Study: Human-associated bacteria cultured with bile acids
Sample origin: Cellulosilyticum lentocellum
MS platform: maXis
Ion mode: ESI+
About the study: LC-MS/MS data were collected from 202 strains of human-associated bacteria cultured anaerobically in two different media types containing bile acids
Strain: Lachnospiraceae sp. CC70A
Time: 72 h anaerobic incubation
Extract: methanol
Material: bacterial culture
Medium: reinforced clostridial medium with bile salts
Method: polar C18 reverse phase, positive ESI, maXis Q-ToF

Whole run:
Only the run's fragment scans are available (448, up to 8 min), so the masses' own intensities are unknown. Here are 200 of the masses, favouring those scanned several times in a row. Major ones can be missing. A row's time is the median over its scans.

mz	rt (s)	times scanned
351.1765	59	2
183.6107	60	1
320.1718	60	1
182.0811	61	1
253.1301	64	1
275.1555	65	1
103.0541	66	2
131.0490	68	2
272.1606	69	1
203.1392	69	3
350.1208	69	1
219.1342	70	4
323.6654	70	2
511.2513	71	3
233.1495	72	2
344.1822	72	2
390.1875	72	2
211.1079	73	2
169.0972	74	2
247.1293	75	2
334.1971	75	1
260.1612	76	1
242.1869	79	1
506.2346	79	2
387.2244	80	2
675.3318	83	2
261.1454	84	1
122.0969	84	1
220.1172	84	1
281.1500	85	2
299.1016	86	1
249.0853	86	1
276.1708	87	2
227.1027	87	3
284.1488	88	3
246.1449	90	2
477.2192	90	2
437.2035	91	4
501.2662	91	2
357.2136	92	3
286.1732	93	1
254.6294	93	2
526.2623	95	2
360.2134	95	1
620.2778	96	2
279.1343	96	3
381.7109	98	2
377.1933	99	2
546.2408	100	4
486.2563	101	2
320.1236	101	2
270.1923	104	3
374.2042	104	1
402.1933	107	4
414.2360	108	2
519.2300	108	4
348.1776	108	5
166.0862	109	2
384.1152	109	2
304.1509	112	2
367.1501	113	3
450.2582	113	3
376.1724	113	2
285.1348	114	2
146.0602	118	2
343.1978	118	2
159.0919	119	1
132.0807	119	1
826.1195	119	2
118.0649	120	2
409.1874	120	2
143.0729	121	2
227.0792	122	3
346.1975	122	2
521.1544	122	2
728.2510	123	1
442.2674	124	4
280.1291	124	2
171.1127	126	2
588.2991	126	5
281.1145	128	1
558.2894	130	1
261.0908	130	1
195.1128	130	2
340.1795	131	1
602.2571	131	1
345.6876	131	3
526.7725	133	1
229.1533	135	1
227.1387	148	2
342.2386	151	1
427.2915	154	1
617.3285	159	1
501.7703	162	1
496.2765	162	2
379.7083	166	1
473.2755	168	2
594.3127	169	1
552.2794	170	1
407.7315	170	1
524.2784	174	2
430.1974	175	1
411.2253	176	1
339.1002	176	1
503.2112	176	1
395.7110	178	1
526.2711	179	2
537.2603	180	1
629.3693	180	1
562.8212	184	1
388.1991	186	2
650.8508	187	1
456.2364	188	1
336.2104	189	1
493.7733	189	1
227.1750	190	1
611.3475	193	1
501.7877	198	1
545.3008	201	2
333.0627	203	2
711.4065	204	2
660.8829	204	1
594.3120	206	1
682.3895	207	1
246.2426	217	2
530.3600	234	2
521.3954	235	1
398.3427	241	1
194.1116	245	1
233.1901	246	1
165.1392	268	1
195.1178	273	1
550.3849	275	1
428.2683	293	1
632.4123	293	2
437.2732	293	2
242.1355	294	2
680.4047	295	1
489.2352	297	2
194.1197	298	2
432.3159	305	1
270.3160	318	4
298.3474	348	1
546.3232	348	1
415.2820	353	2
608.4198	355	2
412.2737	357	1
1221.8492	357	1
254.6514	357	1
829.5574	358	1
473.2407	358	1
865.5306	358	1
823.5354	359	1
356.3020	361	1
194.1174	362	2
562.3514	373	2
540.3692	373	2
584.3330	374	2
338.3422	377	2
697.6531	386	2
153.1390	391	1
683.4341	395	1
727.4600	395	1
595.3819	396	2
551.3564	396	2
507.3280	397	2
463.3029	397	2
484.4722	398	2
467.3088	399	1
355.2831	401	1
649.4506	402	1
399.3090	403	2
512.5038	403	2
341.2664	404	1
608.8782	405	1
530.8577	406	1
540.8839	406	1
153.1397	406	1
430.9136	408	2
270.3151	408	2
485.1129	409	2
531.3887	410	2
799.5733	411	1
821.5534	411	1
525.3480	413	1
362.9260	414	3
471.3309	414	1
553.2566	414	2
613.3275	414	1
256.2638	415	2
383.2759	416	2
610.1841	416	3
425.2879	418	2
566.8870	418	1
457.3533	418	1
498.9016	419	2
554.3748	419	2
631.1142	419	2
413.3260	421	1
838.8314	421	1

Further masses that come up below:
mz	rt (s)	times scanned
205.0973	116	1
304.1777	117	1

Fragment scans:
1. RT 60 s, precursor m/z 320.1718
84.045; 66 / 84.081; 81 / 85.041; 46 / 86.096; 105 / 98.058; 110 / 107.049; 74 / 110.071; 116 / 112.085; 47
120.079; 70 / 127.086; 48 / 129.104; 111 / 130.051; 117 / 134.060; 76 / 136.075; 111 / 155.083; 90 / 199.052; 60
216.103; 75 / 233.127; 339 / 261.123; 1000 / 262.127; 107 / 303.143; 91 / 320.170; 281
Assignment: Tentatively N=C(N)NCCCC1NC(=O)C(Cc2ccc(O)cc2)NC1=O or a related isomer (C15H21N5O3, [M+H]+). Estimated probability 0.57.
Peak formulas, by exact mass:
- 84.045 C4H6NO+
- 84.081 C5H10N+
- 86.096 C5H12N+
- 107.049 C7H7O+
- 110.071 C5H8N3+
- 127.086 C6H11N2O+
- 134.060 C8H8NO+
- 136.075 C8H10NO+
- 261.123 C14H17N2O3+
- 320.170 C15H22N5O3+ (precursor)

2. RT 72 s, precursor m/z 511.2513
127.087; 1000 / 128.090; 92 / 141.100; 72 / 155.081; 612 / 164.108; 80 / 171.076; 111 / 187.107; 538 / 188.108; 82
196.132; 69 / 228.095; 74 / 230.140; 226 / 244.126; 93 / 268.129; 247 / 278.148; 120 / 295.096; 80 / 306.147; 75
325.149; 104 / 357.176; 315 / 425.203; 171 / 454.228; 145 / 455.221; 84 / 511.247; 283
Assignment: Tentatively CC(NC(=O)C1CCCN1C(=O)CNC(=O)C1CC(O)CN1C(=O)C1CCCN1C(=O)CN)C(=O)O or a related isomer (C22H34N6O8, [M+H]+). Estimated probability 0.68.
Peak formulas, by exact mass:
- 127.087 C6H11N2O+
- 155.081 C7H11N2O2+
- 164.108 C10H14NO+
- 171.076 C7H11N2O3+
- 187.107 C8H15N2O3+
- 230.140 C12H16N5+
- 244.126 C5H18N5O6+
- 268.129 C12H18N3O4+
- 325.149 C14H21N4O5+
- 357.176 C15H25N4O6+
- 425.203 C19H29N4O7+
- 454.228 C20H32N5O7+
- 511.247 C22H35N6O8+ (precursor)

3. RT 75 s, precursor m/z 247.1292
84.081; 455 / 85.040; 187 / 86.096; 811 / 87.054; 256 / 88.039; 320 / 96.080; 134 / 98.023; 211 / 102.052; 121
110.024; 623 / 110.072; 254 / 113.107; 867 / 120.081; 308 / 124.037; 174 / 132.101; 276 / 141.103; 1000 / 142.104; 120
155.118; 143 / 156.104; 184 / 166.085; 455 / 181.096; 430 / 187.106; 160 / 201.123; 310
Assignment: Tentatively aspartylleucine, CC(C)CC(NC(=O)C(N)CC(=O)O)C(=O)O or a related isomer (C10H18N2O5, [M+H]+). Estimated probability 0.58.
Peak formulas, by exact mass:
- 84.081 C5H10N+
- 85.040 C3H5N2O+
- 86.096 C5H12N+
- 88.039 C3H6NO2+
- 96.080 C6H10N+
- 98.023 C4H4NO2+
- 110.024 C5H4NO2+
- 113.107 C6H13N2+
- 120.081 C8H10N+
- 141.103 C7H13N2O+
- 155.118 C8H15N2O+
- 181.096 C9H13N2O2+
- 201.123 C9H17N2O3+

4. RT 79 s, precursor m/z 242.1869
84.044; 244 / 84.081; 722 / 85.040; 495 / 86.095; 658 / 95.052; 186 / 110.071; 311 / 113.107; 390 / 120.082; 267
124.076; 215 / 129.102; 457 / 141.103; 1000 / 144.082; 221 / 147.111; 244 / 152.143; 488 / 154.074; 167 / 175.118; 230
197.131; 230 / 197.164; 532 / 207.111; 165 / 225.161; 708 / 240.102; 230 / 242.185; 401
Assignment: Tentatively H-Lys-Leu-OH, CC(C)CC(NC(=O)C(N)CCCCN)C(=O)O or a related isomer (C12H25N3O3, [M+H-H2O]+). Estimated probability 0.59.
Peak formulas, by exact mass:
- 84.044 C4H6NO+
- 84.081 C5H10N+
- 85.040 C3H5N2O+
- 110.071 C5H8N3+
- 113.107 C6H13N2+
- 124.076 C7H10NO+
- 129.102 C6H13N2O+
- 141.103 C7H13N2O+
- 152.143 C10H18N+
- 154.074 C7H10N2O2+•
- 197.164 C11H21N2O+
- 242.185 C12H24N3O2+ (precursor)
Ranked candidates for C12H25N3O3 [M+H-H2O]+:
- H-Lys-Leu-OH, CC(C)CC(NC(=O)C(N)CCCCN)C(=O)O: 45%
- not listed: 55%

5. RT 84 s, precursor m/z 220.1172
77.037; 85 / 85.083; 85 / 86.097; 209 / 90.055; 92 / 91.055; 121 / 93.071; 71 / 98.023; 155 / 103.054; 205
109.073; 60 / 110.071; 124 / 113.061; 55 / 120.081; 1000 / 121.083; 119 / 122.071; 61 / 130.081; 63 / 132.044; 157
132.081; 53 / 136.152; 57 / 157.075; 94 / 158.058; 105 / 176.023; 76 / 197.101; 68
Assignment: Likely pantothenic acid, CC(C)(CO)C(O)C(=O)NCCC(=O)O (C9H17NO5, [M+H]+). A better scan would help confirm this. Estimated probability 0.82.
Peak formulas, by exact mass:
- 86.097 C5H12N+
- 90.055 C3H8NO2+
- 98.023 C4H4NO2+
- 103.054 C8H7+
- 120.081 C8H10N+
- 132.044 C8H6NO+
Ranked candidates for C9H17NO5 [M+H]+:
- pantothenic acid, CC(C)(CO)C(O)C(=O)NCCC(=O)O: 82%
- not listed: 18%

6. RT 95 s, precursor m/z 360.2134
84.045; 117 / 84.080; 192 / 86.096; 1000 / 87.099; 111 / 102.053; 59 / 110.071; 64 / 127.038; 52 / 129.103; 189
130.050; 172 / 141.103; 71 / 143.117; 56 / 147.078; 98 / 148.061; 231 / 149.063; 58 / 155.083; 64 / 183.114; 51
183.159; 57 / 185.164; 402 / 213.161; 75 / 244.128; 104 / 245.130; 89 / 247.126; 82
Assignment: Tentatively Leu-Val-Glu, CC(C)CC(N)C(=O)NC(C(=O)NC(CCC(=O)O)C(=O)O)C(C)C or a related isomer (C16H29N3O6, [M+H]+). Estimated probability 0.52.
Peak formulas, by exact mass:
- 84.045 C4H6NO+
- 84.080 C5H10N+
- 86.096 C5H12N+
- 110.071 C5H8N3+
- 129.103 C6H13N2O+
- 130.050 C5H8NO3+
- 143.117 C7H15N2O+
- 148.061 C5H10NO4+
- 183.114 C9H15N2O2+
- 185.164 C10H21N2O+
- 244.128 C10H18N3O4+
Ranked candidates for C16H29N3O6 [M+H]+:
- Leu-Val-Glu, CC(C)CC(N)C(=O)NC(C(=O)NC(CCC(=O)O)C(=O)O)C(C)C: 29%
- Ile-Val-Glu, CCC(C)C(N)C(=O)NC(C(=O)NC(CCC(=O)O)C(=O)O)C(C)C: 13%
- not listed: 58%

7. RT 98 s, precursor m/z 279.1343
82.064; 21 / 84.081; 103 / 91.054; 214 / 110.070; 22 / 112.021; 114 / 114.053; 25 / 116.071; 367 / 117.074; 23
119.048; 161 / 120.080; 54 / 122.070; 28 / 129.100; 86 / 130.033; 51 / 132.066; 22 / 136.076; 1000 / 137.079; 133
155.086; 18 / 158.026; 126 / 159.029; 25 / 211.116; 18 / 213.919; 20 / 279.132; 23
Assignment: [M+H]+ of C14H18N2O4. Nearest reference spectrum tyrosyl-proline, NC(Cc1ccc(O)cc1)C(=O)N1CCCC1C(=O)O; the fit is partial, so an isomer is as likely. (Organic acids and derivatives / Carboxylic acids and derivatives).
Peak formulas, by exact mass:
- 84.081 C5H10N+
- 91.054 C7H7+
- 116.071 C5H10NO2+
- 119.048 C8H7O+
- 120.080 C8H10N+
- 136.076 C8H10NO+
- 279.132 C14H19N2O4+ (precursor)

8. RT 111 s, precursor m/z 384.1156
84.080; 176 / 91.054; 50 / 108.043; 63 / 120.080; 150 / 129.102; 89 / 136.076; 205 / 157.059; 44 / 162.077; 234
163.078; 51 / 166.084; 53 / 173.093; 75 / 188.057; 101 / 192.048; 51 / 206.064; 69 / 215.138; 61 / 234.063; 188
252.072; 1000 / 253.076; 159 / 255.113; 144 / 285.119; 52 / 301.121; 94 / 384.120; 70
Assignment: Likely S-N6-succinyladenosine, O=C(O)CC(Nc1ncnc2c1ncn2C1OC(CO)C(O)C1O)C(=O)O (C14H17N5O8, [M+H]+). Estimated probability 0.78. Likely class: Purine nucleosides.
Peak formulas, by exact mass:
- 84.080 C5H10N+
- 91.054 C7H7+
- 120.080 C8H10N+
- 129.102 C6H13N2O+
- 136.076 C8H10NO+
- 173.093 C7H13N2O3+
- 188.057 C8H6N5O+
- 252.072 C9H10N5O4+ from *n1cnc2c(NC(CC(=O)O)C(=O)O)ncnc21
- 285.119 C11H17N4O5+
Ranked candidates for C14H17N5O8 [M+H]+:
- S-N6-succinyladenosine, O=C(O)CC(Nc1ncnc2c1ncn2C1OC(CO)C(O)C1O)C(=O)O: 78%
- not listed: 22%

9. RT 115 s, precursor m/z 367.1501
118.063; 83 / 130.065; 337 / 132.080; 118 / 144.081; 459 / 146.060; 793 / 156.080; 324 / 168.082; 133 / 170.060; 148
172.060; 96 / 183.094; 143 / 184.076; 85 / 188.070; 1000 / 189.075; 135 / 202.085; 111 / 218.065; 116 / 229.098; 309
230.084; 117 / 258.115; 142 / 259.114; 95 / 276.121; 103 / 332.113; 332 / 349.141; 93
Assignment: Formula C17H22N2O7, ion [M+H]+. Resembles 1-beta-D-Glucopyranosyl-L-tryptophan (NC(Cc1cn(C2OC(CO)C(O)C(O)C2O)c2ccccc12)C(=O)O) but not peak for peak; possibly an isomer. (Nucleosides, nucleotides, and analogues > Nucleoside and nucleotide analogues).
Peak formulas, by exact mass:
- 130.065 C9H8N+
- 132.080 C9H10N+
- 144.081 C10H10N+
- 146.060 C9H8NO+
- 156.080 C11H10N+
- 168.082 C12H10N+
- 170.060 C11H8NO+
- 172.060 C7H10NO4+
- 184.076 C12H10NO+
- 188.070 C11H10NO2+
- 218.065 C8H12NO6+
- 229.098 C13H13N2O2+
- 230.084 C16H10N2+•
- 332.113 C17H18NO6+

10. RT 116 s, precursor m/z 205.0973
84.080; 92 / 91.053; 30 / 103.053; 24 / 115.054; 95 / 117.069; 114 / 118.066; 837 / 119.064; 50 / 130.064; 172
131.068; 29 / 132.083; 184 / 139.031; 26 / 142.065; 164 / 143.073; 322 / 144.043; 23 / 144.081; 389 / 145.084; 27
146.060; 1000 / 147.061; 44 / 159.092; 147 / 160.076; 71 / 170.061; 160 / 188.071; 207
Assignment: Neutral formula C11H12N2O2 ([M+H]+); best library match Tryptophan, SMILES NC(Cc1c[nH]c2ccccc12)C(=O)O. Belongs to Indoles and derivatives.
Peak formulas, by exact mass:
- 115.054 C9H7+
- 117.069 C9H9+
- 118.066 C8H8N+ from *c1c[nH]c2ccccc12
- 130.064 C9H8N+ indolylmethyl (quinolinium)
- 142.065 C10H8N+
- 143.073 C10H9N+•
- 144.081 C10H10N+
- 146.060 C9H8NO+
- 159.092 C10H11N2+ tryptophan immonium
- 160.076 C10H10NO+
- 170.061 C11H8NO+
- 188.071 C11H10NO2+

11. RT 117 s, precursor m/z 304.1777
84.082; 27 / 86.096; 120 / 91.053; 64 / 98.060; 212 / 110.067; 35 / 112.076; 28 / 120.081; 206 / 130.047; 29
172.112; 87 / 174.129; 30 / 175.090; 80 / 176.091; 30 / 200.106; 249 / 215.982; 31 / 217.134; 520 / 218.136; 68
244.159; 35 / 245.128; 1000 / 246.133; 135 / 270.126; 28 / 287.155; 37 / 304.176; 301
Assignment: [M+H]+ of C15H21N5O2; probably N=C(N)NCCCC1NC(=O)C(Cc2ccccc2)NC1=O or a near isomer. Estimated probability 0.73. Likely class: Carboxylic acids and derivatives.
Peak formulas, by exact mass:
- 86.096 C5H12N+
- 91.053 C7H7+
- 98.060 C5H8NO+
- 120.081 C8H10N+
- 172.112 C12H14N+
- 217.134 C13H17N2O+
- 245.128 C14H17N2O2+
- 304.176 C15H22N5O2+ (precursor)

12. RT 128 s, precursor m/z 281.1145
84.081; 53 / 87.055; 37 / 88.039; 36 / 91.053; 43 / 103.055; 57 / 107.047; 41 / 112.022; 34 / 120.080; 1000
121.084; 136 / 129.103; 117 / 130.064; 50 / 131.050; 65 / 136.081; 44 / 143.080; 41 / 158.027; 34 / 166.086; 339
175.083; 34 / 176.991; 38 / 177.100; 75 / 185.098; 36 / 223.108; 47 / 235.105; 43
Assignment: [M+H]+ of C13H16N2O5: Asp-Phe, NC(CC(=O)O)C(=O)NC(Cc1ccccc1)C(=O)O, or an isomer much like it. Estimated probability 0.90. Likely class: Carboxylic acids and derivatives.
Peak formulas, by exact mass:
- 84.081 C5H10N+
- 103.055 C8H7+
- 120.080 C8H10N+
- 166.086 C9H12NO2+
- 223.108 C11H15N2O3+

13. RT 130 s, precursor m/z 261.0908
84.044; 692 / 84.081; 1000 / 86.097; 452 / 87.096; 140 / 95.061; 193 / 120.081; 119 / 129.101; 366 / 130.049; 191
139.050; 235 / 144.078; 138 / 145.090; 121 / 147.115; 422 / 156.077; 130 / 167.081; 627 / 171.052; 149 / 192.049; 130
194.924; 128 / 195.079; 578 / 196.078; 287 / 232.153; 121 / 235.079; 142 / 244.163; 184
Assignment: Tentatively PyroGlu-Met, CSCCC(NC(=O)C1CCC(=O)N1)C(=O)O or a related isomer (C10H16N2O4S, [M+H]+). A better scan would help confirm this. Estimated probability 0.54.
Peak formulas, by exact mass:
- 84.044 C4H6NO+
- 84.081 C5H10N+
- 95.061 C5H7N2+
- 120.081 C8H10N+
- 129.101 C6H13N2O+
- 130.049 C5H8NO3+
- 139.050 C6H7N2O2+
- 167.081 C8H11N2O2+
- 171.052 C7H9NO4+•
- 195.079 C6H15N2O3S+
Ranked candidates for C10H16N2O4S [M+H]+:
- PyroGlu-Met, CSCCC(NC(=O)C1CCC(=O)N1)C(=O)O: 11%
- not listed: 89%

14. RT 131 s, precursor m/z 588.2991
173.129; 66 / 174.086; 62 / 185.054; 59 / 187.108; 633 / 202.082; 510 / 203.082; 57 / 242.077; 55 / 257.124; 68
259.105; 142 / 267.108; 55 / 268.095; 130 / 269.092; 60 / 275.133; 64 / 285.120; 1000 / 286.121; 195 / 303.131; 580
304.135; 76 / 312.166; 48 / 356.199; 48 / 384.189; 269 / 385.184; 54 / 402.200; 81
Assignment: Likely formula C24H41N7O10 ([M+H]+, ion C24H42N7O10+). Estimated probability 0.95. Likely class: Carboxylic acids and derivatives.
Peak formulas, by exact mass:
- 173.129 C8H17N2O2+
- 187.108 C8H15N2O3+
- 203.082 C11H11N2O2+
- 242.077 C9H12N3O5+
- 269.092 C15H13N2O3+
- 303.131 C11H19N4O6+
- 384.189 C16H26N5O6+

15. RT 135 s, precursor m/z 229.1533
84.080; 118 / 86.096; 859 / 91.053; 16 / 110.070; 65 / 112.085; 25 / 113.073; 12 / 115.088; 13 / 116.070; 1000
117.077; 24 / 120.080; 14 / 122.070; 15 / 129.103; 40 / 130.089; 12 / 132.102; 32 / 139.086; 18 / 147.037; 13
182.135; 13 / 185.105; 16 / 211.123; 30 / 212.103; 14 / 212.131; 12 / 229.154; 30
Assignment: Tentatively H-Ile-Pro-OH, CCC(C)C(N)C(=O)N1CCCC1C(=O)O or a related isomer (C11H20N2O3, [M+H]+). Estimated probability 0.50. Likely class: Carboxylic acids and derivatives.
Peak formulas, by exact mass:
- 84.080 C5H10N+
- 86.096 C5H12N+
- 116.070 C5H10NO2+
- 229.154 C11H21N2O3+ (precursor)
Ranked candidates for C11H20N2O3 [M+H]+:
- H-Ile-Pro-OH, CCC(C)C(N)C(=O)N1CCCC1C(=O)O: 18%
- Leucylproline, CC(C)CC(N)C(=O)N1CCCC1C(=O)O: 14%
- not listed: 68%

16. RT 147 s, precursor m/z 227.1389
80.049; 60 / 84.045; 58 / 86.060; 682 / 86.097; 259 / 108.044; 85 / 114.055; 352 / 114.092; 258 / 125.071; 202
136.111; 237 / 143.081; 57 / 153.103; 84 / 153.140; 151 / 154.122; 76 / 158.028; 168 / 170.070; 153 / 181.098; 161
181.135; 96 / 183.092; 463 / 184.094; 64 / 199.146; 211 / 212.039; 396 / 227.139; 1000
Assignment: [M+H]+ of C11H18N2O3; probably cyclo(L-Leu-L-4-Hyp), CC(C)CC1NC(=O)C2CC(O)CN2C1=O or a near isomer. Estimated probability 0.82. Likely class: Carboxylic acids and derivatives.
Peak formulas, by exact mass:
- 80.049 C5H6N+
- 84.045 C4H6NO+
- 86.060 C4H8NO+
- 86.097 C5H12N+
- 108.044 C6H6NO+
- 114.055 C5H8NO2+
- 114.092 C6H12NO+
- 125.071 C6H9N2O+
- 136.111 C9H14N+
- 143.081 C6H11N2O2+
- 153.103 C8H13N2O+
- 154.122 C9H16NO+
- 170.070 C7H10N2O3+•
- 181.098 C9H13N2O2+
- 227.139 C11H19N2O3+ (precursor)
Ranked candidates for C11H18N2O3 [M+H]+:
- cyclo(L-Leu-L-4-Hyp), CC(C)CC1NC(=O)C2CC(O)CN2C1=O: 26%
- CC(C)CC1NC(=O)C2C(O)CCN2C1=O: 13%
- CCC(C)C1NC(=O)C2CC(O)CN2C1=O: 5%
- not listed: 56%

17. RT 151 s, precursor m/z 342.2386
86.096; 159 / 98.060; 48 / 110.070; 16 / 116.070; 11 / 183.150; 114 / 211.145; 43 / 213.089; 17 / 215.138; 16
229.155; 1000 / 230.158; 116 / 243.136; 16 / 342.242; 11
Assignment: [M+H]+ of C17H31N3O4; probably diprotin A, CCC(C)C(N)C(=O)N1CCCC1C(=O)NC(C(=O)O)C(C)CC or a near isomer. Estimated probability 0.90.
Peak formulas, by exact mass:
- 86.096 C5H12N+
- 98.060 C5H8NO+
- 183.150 C10H19N2O+
- 229.155 C11H21N2O3+
- 342.242 C17H32N3O4+ (precursor)

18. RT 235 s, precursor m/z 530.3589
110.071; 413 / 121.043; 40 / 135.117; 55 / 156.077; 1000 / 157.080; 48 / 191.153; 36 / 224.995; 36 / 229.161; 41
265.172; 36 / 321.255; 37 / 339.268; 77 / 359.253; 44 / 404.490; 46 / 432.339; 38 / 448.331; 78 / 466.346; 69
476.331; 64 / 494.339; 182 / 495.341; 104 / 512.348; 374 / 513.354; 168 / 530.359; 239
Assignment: C30H47N3O5, [M+H]+: His-DCA or an isomer (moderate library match). CC(CCC(=O)NC(Cc1c[nH]cn1)C(=O)O)C1CCC2C3CCC4CC(O)CCC4(C)C3CC(O)C12C The isomer His-HDCA (CC(CCC(=O)NC(Cc1c[nH]cn1)C(=O)O)C1CCC2C3CC(O)C4CC(O)CCC4(C)C3CCC12C) fits about as well.
Peak formulas, by exact mass:
- 110.071 C5H8N3+
- 135.117 C10H15+
- 156.077 C6H10N3O2+
- 321.255 C19H33N2O2+
- 339.268 C24H35O+
- 432.339 C29H42N3+
- 448.331 C29H42N3O+
- 494.339 C30H44N3O3+
- 512.348 C30H46N3O4+
- 530.359 C30H48N3O5+ (precursor)

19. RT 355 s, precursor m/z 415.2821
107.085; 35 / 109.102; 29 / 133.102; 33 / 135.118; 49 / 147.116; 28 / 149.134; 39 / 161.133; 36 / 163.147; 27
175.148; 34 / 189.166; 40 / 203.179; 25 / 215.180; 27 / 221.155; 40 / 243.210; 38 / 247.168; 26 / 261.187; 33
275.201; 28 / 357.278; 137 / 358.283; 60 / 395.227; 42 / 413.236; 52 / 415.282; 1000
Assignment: [M+Na]+ of C24H40O4: ChenoDeoxyCholic acid, CC(CCC(=O)O)C1CCC2C3C(O)CC4CC(O)CCC4(C)C3CCC12C, or an isomer much like it. Estimated probability 0.93. Likely class: Steroids and steroid derivatives.
Peak formulas, by exact mass:
- 107.085 C8H11+
- 109.102 C8H13+
- 135.118 C10H15+
- 147.116 C11H15+
- 161.133 C12H17+
- 175.148 C13H19+
- 203.179 C15H23+
- 215.180 C16H23+
- 243.210 C18H27+
- 247.168 C14H24NaO2+
- 275.201 C18H27O2+
- 415.282 C24H40NaO4+ (precursor)

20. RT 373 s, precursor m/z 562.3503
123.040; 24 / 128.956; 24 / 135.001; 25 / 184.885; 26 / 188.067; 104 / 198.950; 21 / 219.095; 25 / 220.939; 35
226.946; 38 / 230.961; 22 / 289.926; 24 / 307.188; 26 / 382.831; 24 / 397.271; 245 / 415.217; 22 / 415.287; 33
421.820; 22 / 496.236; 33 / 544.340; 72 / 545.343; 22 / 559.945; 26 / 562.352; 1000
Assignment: [M+Na]+ of C33H49NO5; probably Phe-DCA, CC(CCC(=O)NC(Cc1ccccc1)C(=O)O)C1CCC2C3CCC4CC(O)CCC4(C)C3CC(O)C12C or a near isomer. Estimated probability 0.71. Likely class: Steroids and steroid derivatives.
Peak formulas, by exact mass:
- 188.067 C9H11NNaO2+
- 307.188 C16H28NaO4+
- 397.271 C24H38NaO3+
- 544.340 C33H47NNaO4+
- 562.352 C33H49NNaO5+ (precursor)

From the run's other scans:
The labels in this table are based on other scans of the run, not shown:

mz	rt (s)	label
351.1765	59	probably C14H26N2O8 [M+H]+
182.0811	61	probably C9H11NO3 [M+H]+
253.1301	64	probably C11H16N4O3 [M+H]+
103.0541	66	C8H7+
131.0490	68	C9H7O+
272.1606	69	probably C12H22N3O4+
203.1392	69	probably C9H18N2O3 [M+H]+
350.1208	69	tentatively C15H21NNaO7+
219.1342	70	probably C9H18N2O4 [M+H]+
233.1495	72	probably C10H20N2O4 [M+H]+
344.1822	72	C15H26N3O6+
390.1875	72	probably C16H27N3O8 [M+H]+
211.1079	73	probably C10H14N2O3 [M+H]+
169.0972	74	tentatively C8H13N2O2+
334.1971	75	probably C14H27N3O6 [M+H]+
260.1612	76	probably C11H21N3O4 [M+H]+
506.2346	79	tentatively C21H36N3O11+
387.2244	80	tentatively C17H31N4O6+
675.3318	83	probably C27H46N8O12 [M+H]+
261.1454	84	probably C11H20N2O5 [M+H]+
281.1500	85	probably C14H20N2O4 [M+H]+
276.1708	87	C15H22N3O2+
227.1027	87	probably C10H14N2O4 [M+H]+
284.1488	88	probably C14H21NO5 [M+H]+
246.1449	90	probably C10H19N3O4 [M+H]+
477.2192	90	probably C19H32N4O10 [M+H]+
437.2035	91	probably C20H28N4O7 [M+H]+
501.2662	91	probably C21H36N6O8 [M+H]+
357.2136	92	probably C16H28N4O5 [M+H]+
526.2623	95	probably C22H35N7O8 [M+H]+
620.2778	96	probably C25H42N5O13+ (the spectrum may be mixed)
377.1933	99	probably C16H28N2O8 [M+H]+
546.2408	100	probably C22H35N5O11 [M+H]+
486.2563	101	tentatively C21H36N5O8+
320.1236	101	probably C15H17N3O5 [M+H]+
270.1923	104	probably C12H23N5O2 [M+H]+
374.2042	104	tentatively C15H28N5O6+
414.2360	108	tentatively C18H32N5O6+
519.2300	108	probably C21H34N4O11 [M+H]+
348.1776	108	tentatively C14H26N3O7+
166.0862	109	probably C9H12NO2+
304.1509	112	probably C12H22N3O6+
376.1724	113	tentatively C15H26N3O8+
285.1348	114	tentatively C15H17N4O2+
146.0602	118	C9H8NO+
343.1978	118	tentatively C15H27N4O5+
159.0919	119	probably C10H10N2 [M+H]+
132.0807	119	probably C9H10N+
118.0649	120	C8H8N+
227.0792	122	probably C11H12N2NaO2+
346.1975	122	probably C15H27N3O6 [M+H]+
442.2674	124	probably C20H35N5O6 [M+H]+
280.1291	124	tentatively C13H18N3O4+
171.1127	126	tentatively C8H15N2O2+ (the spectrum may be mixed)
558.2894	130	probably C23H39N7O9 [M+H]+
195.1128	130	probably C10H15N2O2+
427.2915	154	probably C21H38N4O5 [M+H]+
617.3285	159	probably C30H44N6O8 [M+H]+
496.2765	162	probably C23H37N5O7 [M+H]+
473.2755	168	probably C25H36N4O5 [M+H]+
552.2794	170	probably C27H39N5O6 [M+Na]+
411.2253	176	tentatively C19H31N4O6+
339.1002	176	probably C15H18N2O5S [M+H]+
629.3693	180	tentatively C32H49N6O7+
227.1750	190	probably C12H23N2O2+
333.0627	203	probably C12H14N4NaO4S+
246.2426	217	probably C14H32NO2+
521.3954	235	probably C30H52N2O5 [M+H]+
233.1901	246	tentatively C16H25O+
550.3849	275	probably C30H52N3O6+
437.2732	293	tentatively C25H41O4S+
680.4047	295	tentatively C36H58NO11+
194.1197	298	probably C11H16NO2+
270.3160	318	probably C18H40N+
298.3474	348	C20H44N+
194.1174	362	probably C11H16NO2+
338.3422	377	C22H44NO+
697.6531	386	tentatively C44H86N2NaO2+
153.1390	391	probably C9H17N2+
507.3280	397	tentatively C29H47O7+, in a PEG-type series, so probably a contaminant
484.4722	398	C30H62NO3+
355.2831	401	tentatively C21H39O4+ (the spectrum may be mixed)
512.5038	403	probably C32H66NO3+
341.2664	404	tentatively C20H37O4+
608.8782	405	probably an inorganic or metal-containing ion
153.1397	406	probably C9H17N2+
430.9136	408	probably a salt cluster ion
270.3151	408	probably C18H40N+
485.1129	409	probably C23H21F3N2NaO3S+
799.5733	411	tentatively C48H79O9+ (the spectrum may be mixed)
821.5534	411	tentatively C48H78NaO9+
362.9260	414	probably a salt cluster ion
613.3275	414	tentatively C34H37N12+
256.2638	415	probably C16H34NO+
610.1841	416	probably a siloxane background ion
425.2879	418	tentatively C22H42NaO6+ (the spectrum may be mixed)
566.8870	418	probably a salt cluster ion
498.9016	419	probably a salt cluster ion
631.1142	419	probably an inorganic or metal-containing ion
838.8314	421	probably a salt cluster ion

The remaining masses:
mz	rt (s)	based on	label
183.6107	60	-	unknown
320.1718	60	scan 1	tentatively N=C(N)NCCCC1NC(=O)C(Cc2ccc(O)cc2)NC1=O or an isomer, C15H21N5O3 [M+H]+
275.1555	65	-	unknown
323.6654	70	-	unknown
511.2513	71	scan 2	tentatively CC(NC(=O)C1CCCN1C(=O)CNC(=O)C1CC(O)CN1C(=O)C1CCCN1C(=O)CN)C(=O)O or an isomer, C22H34N6O8 [M+H]+
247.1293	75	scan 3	tentatively aspartylleucine or an isomer, C10H18N2O5 [M+H]+
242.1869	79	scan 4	tentatively H-Lys-Leu-OH or an isomer, C12H25N3O3 [M+H-H2O]+
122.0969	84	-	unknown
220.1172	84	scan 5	likely pantothenic acid, C9H17NO5 [M+H]+
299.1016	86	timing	probably [M+K]+ of the molecule that gives 261.1454 (C11H20N2O5)
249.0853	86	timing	probably [M+Na]+ of the molecule that gives 227.1027 (C10H14N2O4)
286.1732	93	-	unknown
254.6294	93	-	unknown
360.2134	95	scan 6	tentatively Leu-Val-Glu or an isomer, C16H29N3O6 [M+H]+
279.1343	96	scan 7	tentatively tyrosyl-proline or an isomer, C14H18N2O4 [M+H]+
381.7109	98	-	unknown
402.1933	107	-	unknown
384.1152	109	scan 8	likely S-N6-succinyladenosine, C14H17N5O8 [M+H]+
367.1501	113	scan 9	tentatively 1-beta-D-Glucopyranosyl-L-tryptophan or an isomer, C17H22N2O7 [M+H]+
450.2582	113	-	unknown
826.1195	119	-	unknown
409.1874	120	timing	probably [2M+H]+ of the molecule that gives 205.0973 (putatively Tryptophan)
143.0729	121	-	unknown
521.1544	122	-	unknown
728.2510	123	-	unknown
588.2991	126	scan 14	probably C24H41N7O10 [M+H]+
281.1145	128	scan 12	Asp-Phe or an isomer, C13H16N2O5 [M+H]+
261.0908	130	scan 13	tentatively PyroGlu-Met or an isomer, C10H16N2O4S [M+H]+
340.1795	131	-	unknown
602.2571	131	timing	probably [M+2Na-H]+ of the molecule that gives 558.2894 (C23H39N7O9)
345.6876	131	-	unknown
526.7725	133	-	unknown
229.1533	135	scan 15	tentatively H-Ile-Pro-OH or an isomer, C11H20N2O3 [M+H]+
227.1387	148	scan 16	likely cyclo(L-Leu-L-4-Hyp) or an isomer, C11H18N2O3 [M+H]+
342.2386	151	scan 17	likely diprotin A or an isomer, C17H31N3O4 [M+H]+
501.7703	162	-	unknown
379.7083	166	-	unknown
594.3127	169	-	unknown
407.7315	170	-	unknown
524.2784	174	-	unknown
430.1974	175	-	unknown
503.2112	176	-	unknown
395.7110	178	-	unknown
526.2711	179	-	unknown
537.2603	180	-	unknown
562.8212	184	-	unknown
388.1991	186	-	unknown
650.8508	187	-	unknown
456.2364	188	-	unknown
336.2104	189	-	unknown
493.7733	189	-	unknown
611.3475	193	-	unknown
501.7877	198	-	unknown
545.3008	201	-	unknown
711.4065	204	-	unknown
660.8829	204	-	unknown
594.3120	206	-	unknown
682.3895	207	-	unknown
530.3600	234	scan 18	tentatively His-DCA or an isomer, C30H47N3O5 [M+H]+
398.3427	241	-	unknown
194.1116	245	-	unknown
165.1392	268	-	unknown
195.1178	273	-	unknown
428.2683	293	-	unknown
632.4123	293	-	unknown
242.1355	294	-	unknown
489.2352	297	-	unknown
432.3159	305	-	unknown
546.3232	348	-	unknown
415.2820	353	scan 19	ChenoDeoxyCholic acid or an isomer, C24H40O4 [M+Na]+
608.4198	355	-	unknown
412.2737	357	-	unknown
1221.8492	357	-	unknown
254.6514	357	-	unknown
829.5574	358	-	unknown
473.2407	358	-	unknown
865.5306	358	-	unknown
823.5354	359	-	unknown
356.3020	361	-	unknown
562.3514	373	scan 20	likely Phe-DCA or an isomer, C33H49NO5 [M+Na]+
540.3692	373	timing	probably [M+H]+ of the molecule that gives 562.3514 (likely Phe-DCA or an isomer)
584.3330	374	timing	probably [M+2Na-H]+ of the molecule that gives 562.3514 (likely Phe-DCA or an isomer)
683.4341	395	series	likely a PEG-type polymer or detergent, one of a series 44.026 Da apart in neutral mass
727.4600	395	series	likely a PEG-type polymer or detergent, one of a series 44.026 Da apart in neutral mass
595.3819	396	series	likely a PEG-type polymer or detergent, one of a series 44.026 Da apart in neutral mass
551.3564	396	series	likely a PEG-type polymer or detergent, one of a series 44.026 Da apart in neutral mass
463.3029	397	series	likely a PEG-type polymer or detergent, one of a series 44.026 Da apart in neutral mass
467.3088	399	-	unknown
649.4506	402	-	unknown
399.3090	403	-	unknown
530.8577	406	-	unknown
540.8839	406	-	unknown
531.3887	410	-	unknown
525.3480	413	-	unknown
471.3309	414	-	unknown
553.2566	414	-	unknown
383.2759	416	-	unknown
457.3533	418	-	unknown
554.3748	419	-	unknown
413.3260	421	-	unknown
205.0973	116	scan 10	putatively Tryptophan, C11H12N2O2 [M+H]+
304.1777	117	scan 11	likely N=C(N)NCCCC1NC(=O)C(Cc2ccccc2)NC1=O or an isomer, C15H21N5O2 [M+H]+

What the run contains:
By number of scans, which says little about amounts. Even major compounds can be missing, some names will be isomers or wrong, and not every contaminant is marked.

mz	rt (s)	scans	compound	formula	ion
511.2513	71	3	tentatively CC(NC(=O)C1CCCN1C(=O)CNC(=O)C1CC(O)CN1C(=O)C1CCCN1C(=O)CN)C(=O)O or an isomer	C22H34N6O8	[M+H]+
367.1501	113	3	tentatively 1-beta-D-Glucopyranosyl-L-tryptophan or an isomer	C17H22N2O7	[M+H]+
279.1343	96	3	tentatively tyrosyl-proline or an isomer	C14H18N2O4	[M+H]+
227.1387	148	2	likely cyclo(L-Leu-L-4-Hyp) or an isomer	C11H18N2O3	[M+H]+
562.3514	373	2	likely Phe-DCA or an isomer	C33H49NO5	[M+Na]+
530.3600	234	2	tentatively His-DCA or an isomer	C30H47N3O5	[M+H]+
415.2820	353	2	ChenoDeoxyCholic acid or an isomer	C24H40O4	[M+Na]+
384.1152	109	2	likely S-N6-succinyladenosine	C14H17N5O8	[M+H]+
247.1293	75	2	tentatively aspartylleucine or an isomer	C10H18N2O5	[M+H]+
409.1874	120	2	putatively Tryptophan	C11H12N2O2	probably [2M+H]+
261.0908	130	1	tentatively PyroGlu-Met or an isomer	C10H16N2O4S	[M+H]+
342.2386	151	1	likely diprotin A or an isomer	C17H31N3O4	[M+H]+
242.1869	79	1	tentatively H-Lys-Leu-OH or an isomer	C12H25N3O3	[M+H-H2O]+
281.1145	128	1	Asp-Phe or an isomer	C13H16N2O5	[M+H]+
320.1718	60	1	tentatively N=C(N)NCCCC1NC(=O)C(Cc2ccc(O)cc2)NC1=O or an isomer	C15H21N5O3	[M+H]+
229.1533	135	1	tentatively H-Ile-Pro-OH or an isomer	C11H20N2O3	[M+H]+
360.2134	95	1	tentatively Leu-Val-Glu or an isomer	C16H29N3O6	[M+H]+
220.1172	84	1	likely pantothenic acid	C9H17NO5	[M+H]+
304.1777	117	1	likely N=C(N)NCCCC1NC(=O)C(Cc2ccccc2)NC1=O or an isomer	C15H21N5O2	[M+H]+